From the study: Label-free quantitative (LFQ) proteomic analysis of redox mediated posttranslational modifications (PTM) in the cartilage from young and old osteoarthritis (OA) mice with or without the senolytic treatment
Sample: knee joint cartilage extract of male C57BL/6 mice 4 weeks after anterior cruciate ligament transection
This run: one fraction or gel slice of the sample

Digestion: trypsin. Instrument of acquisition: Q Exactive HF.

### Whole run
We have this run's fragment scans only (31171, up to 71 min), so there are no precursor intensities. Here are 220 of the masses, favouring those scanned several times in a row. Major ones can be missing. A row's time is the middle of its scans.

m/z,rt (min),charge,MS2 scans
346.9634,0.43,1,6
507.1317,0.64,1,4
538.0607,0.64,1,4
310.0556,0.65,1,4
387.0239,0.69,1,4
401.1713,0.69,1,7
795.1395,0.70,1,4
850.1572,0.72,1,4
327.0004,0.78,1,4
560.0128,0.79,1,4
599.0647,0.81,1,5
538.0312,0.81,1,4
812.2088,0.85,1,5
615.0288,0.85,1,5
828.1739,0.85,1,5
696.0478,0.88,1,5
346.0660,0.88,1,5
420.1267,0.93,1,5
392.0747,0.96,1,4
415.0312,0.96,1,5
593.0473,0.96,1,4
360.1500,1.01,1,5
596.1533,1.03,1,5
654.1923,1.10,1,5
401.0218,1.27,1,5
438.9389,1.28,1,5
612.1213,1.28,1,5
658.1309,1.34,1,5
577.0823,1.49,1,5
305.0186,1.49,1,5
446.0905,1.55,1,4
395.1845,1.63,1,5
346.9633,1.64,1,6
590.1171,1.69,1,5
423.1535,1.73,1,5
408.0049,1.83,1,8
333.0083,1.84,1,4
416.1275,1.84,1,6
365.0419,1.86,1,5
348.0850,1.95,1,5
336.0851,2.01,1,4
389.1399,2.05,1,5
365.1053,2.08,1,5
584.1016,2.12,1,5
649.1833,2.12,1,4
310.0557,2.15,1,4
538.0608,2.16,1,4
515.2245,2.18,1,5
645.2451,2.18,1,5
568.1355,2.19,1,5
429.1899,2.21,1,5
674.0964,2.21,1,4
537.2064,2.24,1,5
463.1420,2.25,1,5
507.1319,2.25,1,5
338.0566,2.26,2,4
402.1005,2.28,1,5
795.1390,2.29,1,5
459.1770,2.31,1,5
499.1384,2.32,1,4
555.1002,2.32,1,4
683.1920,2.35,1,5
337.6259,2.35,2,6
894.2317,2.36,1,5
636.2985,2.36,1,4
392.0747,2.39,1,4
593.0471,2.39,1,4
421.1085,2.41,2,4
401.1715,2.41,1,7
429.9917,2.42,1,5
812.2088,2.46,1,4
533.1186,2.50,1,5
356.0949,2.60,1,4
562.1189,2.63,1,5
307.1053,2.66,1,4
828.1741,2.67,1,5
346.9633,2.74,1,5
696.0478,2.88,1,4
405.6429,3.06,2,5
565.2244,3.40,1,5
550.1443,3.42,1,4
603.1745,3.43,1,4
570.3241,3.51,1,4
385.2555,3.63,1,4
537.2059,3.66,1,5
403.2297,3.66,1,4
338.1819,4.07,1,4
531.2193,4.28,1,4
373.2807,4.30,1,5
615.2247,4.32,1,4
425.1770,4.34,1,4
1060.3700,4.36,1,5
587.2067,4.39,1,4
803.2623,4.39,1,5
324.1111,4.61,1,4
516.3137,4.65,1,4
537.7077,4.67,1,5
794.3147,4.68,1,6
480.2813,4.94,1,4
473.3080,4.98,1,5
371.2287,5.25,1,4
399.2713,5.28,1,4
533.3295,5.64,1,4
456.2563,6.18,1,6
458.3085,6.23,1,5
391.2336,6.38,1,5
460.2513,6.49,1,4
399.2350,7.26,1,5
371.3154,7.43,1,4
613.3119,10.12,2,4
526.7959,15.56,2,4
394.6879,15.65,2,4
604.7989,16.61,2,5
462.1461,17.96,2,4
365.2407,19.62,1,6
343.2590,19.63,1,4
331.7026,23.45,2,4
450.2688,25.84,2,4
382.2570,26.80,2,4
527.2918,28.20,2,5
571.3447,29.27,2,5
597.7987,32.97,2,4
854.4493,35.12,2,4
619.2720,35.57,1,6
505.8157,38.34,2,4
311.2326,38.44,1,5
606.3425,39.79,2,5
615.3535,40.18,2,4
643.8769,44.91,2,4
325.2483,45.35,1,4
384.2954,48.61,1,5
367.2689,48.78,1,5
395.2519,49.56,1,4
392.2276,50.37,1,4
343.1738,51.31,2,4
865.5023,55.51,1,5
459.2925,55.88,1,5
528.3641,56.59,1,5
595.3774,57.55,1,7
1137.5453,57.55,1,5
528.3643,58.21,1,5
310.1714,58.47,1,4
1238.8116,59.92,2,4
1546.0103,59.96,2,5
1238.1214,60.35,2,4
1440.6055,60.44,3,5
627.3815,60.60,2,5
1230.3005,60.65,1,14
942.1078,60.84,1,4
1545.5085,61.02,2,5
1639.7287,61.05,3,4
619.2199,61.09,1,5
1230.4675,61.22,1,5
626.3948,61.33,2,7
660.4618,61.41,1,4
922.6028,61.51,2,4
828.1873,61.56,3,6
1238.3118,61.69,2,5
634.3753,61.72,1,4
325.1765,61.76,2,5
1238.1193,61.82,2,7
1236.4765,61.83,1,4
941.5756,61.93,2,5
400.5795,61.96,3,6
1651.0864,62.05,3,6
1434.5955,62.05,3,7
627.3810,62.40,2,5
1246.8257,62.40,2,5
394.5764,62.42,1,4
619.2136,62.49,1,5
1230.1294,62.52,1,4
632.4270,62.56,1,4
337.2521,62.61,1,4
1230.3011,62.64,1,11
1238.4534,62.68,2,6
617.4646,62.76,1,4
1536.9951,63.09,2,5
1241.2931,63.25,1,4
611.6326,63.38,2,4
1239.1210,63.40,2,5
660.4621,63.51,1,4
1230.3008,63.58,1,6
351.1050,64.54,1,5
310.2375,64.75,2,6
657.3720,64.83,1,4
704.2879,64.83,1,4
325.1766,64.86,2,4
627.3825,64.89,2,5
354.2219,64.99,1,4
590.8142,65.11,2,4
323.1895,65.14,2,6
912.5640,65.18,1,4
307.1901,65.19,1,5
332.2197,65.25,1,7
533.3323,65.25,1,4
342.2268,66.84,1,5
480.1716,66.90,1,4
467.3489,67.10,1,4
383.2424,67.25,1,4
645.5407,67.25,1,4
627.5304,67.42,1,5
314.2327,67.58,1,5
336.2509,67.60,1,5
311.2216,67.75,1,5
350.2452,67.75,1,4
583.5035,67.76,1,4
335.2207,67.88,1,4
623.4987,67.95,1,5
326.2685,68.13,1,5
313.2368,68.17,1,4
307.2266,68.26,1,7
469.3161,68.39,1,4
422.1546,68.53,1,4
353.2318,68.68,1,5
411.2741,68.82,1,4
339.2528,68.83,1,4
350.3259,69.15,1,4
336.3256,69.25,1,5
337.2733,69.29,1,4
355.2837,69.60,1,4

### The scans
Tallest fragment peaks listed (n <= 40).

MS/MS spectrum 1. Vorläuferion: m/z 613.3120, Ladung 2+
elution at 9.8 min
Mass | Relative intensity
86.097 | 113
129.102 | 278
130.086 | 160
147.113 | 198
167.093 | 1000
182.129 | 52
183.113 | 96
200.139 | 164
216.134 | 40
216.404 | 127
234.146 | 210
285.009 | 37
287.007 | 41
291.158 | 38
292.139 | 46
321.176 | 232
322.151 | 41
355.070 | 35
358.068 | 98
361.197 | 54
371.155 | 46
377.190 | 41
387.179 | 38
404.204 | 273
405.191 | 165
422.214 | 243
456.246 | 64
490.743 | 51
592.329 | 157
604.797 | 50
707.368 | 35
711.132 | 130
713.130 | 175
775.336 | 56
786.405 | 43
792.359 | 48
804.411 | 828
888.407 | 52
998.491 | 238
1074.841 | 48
Proposed sequence: QVH(cam)PDTGISSK
Conf.: 0.90
Source protein: Histone H2B type 1-C/E/G (H2bc4, Q6ZWY9) (or a close relative)
Assignments:
147.113: y1 +K
234.146: y2 +S
321.176: y3 +S
592.329: y6 +TGI
804.411: y8 +PD
998.491: y9 +H(cam)
422.214: b3 +QVH(cam)
792.359: b7
129.102: y1-H2O
130.086: y1-NH3
216.134: y2-H2O
786.405: y8-H2O
490.743: y9-H2O 2+
404.204: b3-H2O
405.191: b3-NH3
775.336: b7-NH3
200.139: a2
604.797: p-NH3 2+
292.139: internal-H(cam)P
371.155: internal-PDTG
86.097: imm. L/I

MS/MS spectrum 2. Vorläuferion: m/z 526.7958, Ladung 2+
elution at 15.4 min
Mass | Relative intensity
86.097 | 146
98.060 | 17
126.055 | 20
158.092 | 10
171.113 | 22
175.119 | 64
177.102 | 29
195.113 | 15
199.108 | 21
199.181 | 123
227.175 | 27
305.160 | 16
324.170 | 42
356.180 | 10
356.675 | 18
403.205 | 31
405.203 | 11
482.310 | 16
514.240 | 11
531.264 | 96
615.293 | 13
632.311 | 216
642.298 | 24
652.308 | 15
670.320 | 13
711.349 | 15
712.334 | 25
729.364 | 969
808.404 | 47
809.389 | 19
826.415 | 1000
Proposed sequence: LLPPTQNNR
Conf.: 0.99
Source protein: Collagen alpha-1(VI) chain (Col6a1, Q04857)
Assignments:
175.119: y1 +R
403.205: y3 +NN
531.264: y4 +Q
632.311: y5 +T
729.364: y6 +P
826.415: y7 +P
227.175: b2 +LL
158.092: y1-NH3
514.240: y4-NH3
711.349: y6-H2O
712.334: y6-NH3
356.180: y6-H2O 2+
356.675: y6-NH3 2+
808.404: y7-H2O
809.389: y7-NH3
199.181: a2
171.113: internal-PT-CO
195.113: internal-PP
199.108: internal-PT
652.308: internal-PPTQNN
86.097: imm. L/I

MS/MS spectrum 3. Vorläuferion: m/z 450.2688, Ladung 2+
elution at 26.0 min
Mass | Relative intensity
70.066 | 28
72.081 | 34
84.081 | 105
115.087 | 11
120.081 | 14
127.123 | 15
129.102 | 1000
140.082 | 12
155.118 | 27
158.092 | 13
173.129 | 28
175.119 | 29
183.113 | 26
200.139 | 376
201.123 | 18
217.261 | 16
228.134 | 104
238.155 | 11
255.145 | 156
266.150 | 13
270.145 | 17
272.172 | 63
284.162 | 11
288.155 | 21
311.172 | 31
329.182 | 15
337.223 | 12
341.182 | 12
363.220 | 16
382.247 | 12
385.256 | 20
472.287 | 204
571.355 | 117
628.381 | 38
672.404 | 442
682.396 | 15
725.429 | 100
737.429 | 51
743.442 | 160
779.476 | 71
Proposed sequence: (cam)-VATVSLPR
Conf.: 0.90
Source protein: Trypsin (P00761, Sus scrofa), a common contaminant
Assignments:
175.119: y1 +R
272.172: y2 +P
385.256: y3 +L
472.287: y4 +S
571.355: y5 +V
672.404: y6 +T
743.442: y7 +A
228.134: b2 +(cam)-VA
329.182: b3 +T
158.092: y1-NH3
255.145: y2-NH3
363.220: y7-H2O 2+
311.172: b3-H2O
129.102: a1
200.139: a2
173.129: internal-TV-CO
183.113: internal-TV-H2O
201.123: internal-TV
270.145: internal-TVS-H2O
288.155: internal-TVS
70.066: imm. P
72.081: imm. V

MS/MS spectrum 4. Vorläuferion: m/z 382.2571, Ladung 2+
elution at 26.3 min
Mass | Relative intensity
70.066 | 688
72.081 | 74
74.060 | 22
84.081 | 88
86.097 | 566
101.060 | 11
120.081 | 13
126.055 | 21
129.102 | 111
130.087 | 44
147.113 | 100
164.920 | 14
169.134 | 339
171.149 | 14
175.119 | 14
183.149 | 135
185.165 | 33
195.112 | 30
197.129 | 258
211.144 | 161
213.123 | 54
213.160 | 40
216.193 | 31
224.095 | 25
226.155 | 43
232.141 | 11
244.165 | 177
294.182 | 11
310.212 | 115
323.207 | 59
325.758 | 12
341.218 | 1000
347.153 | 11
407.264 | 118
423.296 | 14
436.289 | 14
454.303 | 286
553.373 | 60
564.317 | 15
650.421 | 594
Proposed sequence: LPVLPPK
Conf.: 0.99
Source protein: Mimecan (Ogn, Q62000)
Assignments:
147.113: y1 +K
244.165: y2 +P
341.218: y3 +P
454.303: y4 +L
553.373: y5 +V
650.421: y6 +P
211.144: b2 +LP
310.212: b3 +V
423.296: b4 +L
129.102: y1-H2O
130.087: y1-NH3
226.155: y2-H2O
323.207: y3-H2O
436.289: y4-H2O
183.149: a2
169.134: internal-PV-CO
185.165: internal-VL-CO
195.112: internal-PP
197.129: internal-PV
213.160: internal-VL
407.264: internal-PVLP
70.066: imm. P
72.081: imm. V
84.081: imm. K-NH3
86.097: imm. L/I

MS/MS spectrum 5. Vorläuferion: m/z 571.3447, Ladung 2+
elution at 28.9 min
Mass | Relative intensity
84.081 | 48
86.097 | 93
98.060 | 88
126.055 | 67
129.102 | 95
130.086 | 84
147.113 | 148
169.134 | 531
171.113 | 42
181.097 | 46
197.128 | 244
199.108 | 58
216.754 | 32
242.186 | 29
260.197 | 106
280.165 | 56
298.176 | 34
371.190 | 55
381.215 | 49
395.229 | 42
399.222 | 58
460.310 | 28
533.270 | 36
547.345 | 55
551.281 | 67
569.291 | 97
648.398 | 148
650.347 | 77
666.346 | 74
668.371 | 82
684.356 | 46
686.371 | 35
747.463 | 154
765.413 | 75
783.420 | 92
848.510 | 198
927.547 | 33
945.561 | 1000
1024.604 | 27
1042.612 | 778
Proposed sequence: VPPTVTSTVLK
Conf.: 0.99
Source protein: Collagen alpha-1(XII) chain (Col12a1, Q60847)
Assignments:
147.113: y1 +K
260.197: y2 +L
460.310: y4 +TV
547.345: y5 +S
648.398: y6 +T
747.463: y7 +V
848.510: y8 +T
945.561: y9 +P
1042.612: y10 +P
197.128: b2 +VP
395.229: b4 +PT
783.420: b8
129.102: y1-H2O
130.086: y1-NH3
242.186: y2-H2O
927.547: y9-H2O
1024.604: y10-H2O
765.413: b8-H2O
169.134: a2
171.113: internal-PT-CO
181.097: internal-PT-H2O
199.108: internal-PT
280.165: internal-PTV-H2O
298.176: internal-PTV
399.222: internal-PTVT
84.081: imm. K-NH3
86.097: imm. L/I

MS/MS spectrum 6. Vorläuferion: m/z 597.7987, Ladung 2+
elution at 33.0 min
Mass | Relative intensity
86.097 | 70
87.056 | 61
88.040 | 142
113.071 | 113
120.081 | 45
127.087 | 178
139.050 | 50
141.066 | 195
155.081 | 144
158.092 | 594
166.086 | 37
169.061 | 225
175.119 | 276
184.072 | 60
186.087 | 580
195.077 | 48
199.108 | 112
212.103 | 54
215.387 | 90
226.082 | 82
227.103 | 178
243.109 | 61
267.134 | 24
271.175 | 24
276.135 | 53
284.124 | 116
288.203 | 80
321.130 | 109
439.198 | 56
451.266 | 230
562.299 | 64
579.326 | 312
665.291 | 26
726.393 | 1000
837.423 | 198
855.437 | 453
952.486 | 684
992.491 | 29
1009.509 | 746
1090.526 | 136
Proposed sequence: NAGPEFQYIR
Conf.: 0.99
Source protein: Collagen alpha-3(VI) chain (Col6a3, E9PWQ3)
Assignments:
175.119: y1 +R
288.203: y2 +I
451.266: y3 +Y
579.326: y4 +Q
726.393: y5 +F
855.437: y6 +E
952.486: y7 +P
1009.509: y8 +G
186.087: b2 +NA
243.109: b3 +G
271.175: y2-NH3
562.299: y4-NH3
837.423: y6-H2O
992.491: y8-NH3
169.061: b2-NH3
226.082: b3-NH3
87.056: a1
158.092: a2
127.087: internal-GP-CO
155.081: internal-GP
199.108: internal-PE-CO
227.103: internal-PE
276.135: internal-FQ
284.124: internal-GPE
439.198: internal-FQY
665.291: internal-PEFQY
86.097: imm. L/I
120.081: imm. F

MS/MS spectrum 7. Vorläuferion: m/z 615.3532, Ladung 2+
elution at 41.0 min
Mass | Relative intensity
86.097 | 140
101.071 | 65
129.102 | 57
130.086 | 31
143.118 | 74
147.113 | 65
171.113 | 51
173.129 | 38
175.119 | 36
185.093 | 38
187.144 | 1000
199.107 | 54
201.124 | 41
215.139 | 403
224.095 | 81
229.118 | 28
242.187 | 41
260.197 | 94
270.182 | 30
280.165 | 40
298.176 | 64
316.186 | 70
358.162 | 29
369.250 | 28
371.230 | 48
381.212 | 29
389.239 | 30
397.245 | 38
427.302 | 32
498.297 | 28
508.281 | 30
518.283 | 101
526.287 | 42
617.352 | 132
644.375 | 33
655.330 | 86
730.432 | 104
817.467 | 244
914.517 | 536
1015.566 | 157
Proposed sequence: TITPSLVEELK
Conf.: 0.99
Source protein: Serine protease HTRA3 (Htra3, Q9D236)
Assignments:
147.113: y1 +K
260.197: y2 +L
389.239: y3 +E
518.283: y4 +E
617.352: y5 +V
730.432: y6 +L
817.467: y7 +S
914.517: y8 +P
1015.566: y9 +T
215.139: b2 +TI
316.186: b3 +T
129.102: y1-H2O
130.086: y1-NH3
242.187: y2-H2O
371.230: y3-H2O
298.176: b3-H2O
187.144: a2
171.113: internal-TP-CO
173.129: internal-SL-CO
185.093: internal-PS
199.107: internal-TP
201.124: internal-SL
229.118: internal-VE
358.162: internal-VEE
397.245: internal-PSLV
526.287: internal-PSLVE
655.330: internal-PSLVEE
86.097: imm. L/I

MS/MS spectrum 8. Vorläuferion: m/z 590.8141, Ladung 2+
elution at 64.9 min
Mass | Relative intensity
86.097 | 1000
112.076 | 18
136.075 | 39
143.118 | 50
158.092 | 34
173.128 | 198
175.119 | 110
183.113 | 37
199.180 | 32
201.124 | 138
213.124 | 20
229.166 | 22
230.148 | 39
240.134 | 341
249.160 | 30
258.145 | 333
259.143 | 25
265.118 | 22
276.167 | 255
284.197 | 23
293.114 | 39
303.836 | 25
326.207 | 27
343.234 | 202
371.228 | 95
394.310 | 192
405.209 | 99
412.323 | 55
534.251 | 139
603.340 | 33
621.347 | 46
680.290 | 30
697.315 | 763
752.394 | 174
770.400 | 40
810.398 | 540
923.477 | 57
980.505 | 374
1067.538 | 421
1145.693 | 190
Proposed sequence: ISGLIYEETR
Conf.: 0.99
Source protein: Histone H4 (H4c1, P62806)
Assignments:
175.119: y1 +R
276.167: y2 +T
405.209: y3 +E
534.251: y4 +E
697.315: y5 +Y
810.398: y6 +I
923.477: y7 +L
980.505: y8 +G
1067.538: y9 +S
201.124: b2 +IS
258.145: b3 +G
371.228: b4 +L
158.092: y1-NH3
259.143: y2-NH3
680.290: y5-NH3
183.113: b2-H2O
240.134: b3-H2O
173.128: a2
230.148: a3
343.234: a4
265.118: internal-YE-CO
284.197: internal-GLI
293.114: internal-YE
86.097: imm. L/I
136.075: imm. Y

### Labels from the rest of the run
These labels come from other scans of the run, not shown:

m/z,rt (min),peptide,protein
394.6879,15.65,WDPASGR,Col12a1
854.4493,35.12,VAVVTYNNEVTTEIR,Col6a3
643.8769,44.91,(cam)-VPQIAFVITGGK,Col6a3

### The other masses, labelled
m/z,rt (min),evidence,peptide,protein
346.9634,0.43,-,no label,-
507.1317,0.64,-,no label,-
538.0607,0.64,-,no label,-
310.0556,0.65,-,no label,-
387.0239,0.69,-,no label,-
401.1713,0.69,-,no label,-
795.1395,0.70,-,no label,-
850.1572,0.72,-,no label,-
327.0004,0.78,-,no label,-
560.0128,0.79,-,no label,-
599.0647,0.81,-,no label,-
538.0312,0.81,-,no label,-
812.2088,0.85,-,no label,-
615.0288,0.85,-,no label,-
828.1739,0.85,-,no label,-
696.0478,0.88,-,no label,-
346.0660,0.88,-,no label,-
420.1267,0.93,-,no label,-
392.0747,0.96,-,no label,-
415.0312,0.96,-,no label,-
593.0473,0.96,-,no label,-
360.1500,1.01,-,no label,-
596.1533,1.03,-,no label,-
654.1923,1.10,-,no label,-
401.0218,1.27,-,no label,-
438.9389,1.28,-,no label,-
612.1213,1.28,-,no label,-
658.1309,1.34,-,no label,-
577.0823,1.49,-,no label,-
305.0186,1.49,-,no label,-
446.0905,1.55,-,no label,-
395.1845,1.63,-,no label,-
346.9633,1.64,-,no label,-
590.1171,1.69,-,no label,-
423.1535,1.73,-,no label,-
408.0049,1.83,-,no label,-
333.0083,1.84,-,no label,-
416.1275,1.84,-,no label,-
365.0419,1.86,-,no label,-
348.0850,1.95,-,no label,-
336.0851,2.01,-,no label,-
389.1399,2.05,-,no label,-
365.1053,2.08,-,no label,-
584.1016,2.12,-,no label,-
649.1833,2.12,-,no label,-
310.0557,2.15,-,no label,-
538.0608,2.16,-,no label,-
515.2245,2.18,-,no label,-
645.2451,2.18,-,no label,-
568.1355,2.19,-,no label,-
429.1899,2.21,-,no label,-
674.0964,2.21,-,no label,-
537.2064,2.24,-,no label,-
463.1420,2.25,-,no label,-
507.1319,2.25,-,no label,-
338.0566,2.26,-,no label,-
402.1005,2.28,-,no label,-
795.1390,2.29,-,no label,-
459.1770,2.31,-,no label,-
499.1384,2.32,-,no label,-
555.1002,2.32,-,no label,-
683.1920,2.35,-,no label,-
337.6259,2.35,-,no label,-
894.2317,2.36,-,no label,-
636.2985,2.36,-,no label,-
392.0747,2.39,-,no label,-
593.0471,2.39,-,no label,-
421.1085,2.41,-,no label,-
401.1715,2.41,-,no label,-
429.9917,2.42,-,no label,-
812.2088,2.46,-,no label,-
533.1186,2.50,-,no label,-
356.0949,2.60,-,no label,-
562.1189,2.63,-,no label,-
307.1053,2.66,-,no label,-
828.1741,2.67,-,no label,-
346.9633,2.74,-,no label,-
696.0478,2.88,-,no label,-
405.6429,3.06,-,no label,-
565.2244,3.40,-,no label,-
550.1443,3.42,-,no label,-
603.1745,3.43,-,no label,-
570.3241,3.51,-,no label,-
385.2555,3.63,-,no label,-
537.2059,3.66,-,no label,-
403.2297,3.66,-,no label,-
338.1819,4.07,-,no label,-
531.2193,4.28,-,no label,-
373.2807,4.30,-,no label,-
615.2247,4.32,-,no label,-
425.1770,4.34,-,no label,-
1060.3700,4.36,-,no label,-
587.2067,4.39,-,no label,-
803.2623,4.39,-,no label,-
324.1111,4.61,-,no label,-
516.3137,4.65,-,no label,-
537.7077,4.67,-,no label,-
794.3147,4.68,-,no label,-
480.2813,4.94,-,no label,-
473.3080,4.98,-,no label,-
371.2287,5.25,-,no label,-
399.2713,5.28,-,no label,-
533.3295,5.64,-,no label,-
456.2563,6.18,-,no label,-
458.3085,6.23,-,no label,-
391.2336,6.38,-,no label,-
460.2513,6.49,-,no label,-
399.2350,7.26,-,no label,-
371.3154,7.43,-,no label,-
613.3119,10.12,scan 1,QVH(cam)PDTGISSK,H2bc4 (or a close relative)
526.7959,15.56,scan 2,LLPPTQNNR,Col6a1
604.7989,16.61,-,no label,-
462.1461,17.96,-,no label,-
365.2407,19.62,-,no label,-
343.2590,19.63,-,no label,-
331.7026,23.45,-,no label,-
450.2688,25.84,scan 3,(cam)-VATVSLPR,"Trypsin (P00761) of Sus scrofa, a contaminant"
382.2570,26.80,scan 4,LPVLPPK,Ogn
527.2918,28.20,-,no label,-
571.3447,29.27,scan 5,VPPTVTSTVLK,Col12a1
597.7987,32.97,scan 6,NAGPEFQYIR,Col6a3
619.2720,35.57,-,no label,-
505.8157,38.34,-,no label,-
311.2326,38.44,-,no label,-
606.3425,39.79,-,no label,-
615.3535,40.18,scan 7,TITPSLVEELK,Htra3
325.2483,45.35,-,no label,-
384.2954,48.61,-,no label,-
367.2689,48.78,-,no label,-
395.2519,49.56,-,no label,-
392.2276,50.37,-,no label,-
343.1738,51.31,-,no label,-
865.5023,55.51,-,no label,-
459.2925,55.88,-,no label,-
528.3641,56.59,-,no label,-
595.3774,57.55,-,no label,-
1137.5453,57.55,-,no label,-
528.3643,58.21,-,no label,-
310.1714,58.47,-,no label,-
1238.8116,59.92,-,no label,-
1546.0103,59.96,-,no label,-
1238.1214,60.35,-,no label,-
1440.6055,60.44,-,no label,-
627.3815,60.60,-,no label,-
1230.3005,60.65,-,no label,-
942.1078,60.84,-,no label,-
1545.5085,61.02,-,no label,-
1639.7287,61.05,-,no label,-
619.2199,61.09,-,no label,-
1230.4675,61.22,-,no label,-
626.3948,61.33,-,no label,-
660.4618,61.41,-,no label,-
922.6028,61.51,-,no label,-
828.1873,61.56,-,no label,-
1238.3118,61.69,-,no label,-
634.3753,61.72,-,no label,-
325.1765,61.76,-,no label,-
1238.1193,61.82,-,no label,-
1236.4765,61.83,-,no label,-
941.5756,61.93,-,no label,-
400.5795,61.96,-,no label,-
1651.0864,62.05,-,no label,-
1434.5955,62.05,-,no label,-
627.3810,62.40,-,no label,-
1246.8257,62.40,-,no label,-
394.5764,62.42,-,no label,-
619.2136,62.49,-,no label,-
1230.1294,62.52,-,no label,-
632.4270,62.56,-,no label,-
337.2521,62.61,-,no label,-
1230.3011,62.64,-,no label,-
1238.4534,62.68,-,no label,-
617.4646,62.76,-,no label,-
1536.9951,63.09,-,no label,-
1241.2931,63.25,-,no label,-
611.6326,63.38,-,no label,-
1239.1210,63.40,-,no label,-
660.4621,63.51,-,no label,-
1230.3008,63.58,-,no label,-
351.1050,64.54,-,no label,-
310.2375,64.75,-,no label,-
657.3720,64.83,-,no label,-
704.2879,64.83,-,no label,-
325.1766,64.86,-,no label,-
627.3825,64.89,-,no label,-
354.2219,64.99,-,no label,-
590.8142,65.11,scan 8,ISGLIYEETR,H4c1
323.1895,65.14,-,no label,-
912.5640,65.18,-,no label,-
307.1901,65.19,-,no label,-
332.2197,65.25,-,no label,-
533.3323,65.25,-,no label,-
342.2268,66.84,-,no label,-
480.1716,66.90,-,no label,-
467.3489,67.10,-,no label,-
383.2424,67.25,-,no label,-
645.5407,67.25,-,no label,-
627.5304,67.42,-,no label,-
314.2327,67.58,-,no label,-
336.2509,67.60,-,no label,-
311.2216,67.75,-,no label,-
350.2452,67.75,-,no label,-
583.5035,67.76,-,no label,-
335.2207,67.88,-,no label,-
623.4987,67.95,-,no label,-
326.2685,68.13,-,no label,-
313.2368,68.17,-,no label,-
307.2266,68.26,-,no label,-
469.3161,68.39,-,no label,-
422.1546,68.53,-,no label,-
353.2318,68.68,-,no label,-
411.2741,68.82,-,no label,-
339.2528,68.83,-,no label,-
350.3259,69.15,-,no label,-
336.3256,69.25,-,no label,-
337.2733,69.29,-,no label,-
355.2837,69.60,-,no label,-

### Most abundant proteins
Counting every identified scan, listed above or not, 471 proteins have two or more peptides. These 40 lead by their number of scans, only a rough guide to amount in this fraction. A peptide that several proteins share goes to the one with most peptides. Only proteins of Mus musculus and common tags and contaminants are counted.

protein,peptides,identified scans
"Collagen alpha-3(VI) chain (Col6a3, E9PWQ3)",143,384
"Collagen alpha-1(XII) chain (Col12a1, Q60847)",118,323
"Titin (Ttn, A2ASS6)",178,203
"Fibronectin (Fn1, P11276)",67,169
"Collagen alpha-1(VI) chain (Col6a1, Q04857)",38,108
"Myosin-4 (Myh4, Q5SX39)",62,103
"Albumin (Alb, P07724)",31,87
"Basement membrane-specific heparan sulfate proteoglycan core protein (Hspg2, E9PZ16)",54,78
"Lactotransferrin (Ltf, P08071)",36,77
"Collagen alpha-2(VI) chain (Col6a2, Q02788)",22,58
"Chitinase-like protein 3 (Chil3, O35744)",20,58
"Collagen alpha-1(XIV) chain (Col14a1, Q80X19)",29,56
"Annexin A2 (Anxa2, P07356)",21,56
"Myeloperoxidase (Mpo, P11247)",21,50
"Histone H4 (H4c1, P62806)",7,50
"Serotransferrin (Tf, Q921I1)",26,47
"Tenascin (Tnc, Q80YX1)",32,46
"Periostin (Postn, Q62009)",20,44
"Myosin-9 (Myh9, Q8VDD5)",29,40
"Aggrecan core protein (Acan, Q61282)",18,39
"Plastin-2 (Lcp1, Q61233)",21,38
"Annexin A5 (Anxa5, P48036)",18,37
"Fibrillin-1 (Fbn1, Q61554)",30,36
"Histone H2B type 1-C/E/G (H2bc4, Q6ZWY9) (or a close relative)",8,36
"Plectin (Plec, Q9QXS1)",29,35
"Filamin-A (Flna, Q8BTM8)",25,33
"Pregnancy zone protein (Pzp, Q61838)",24,33
"Chondroadherin (Chad, O55226)",15,33
"Hyaluronan and proteoglycan link protein 1 (Hapln1, Q9QUP5)",17,32
"Peroxiredoxin-1 (Prdx1, P35700)",9,32
"Complement C3 (C3, P01027)",25,31
"Lumican (Lum, P51885)",11,31
"Endoplasmic reticulum chaperone BiP (Hspa5, P20029)",16,28
"Fibrinogen beta chain (Fgb, Q8K0E8)",15,28
"Thrombospondin-1 (Thbs1, P35441)",14,28
"Actin, cytoplasmic 2 (Actg1, P63260)",11,28
"Spectrin alpha chain, non-erythrocytic 1 (Sptan1, P16546)",24,27
"Alpha-actinin-3 (Actn3, O88990)",21,27
"Protein disulfide-isomerase (P4hb, P09103)",17,27
"Annexin A1 (Anxa1, P10107)",14,27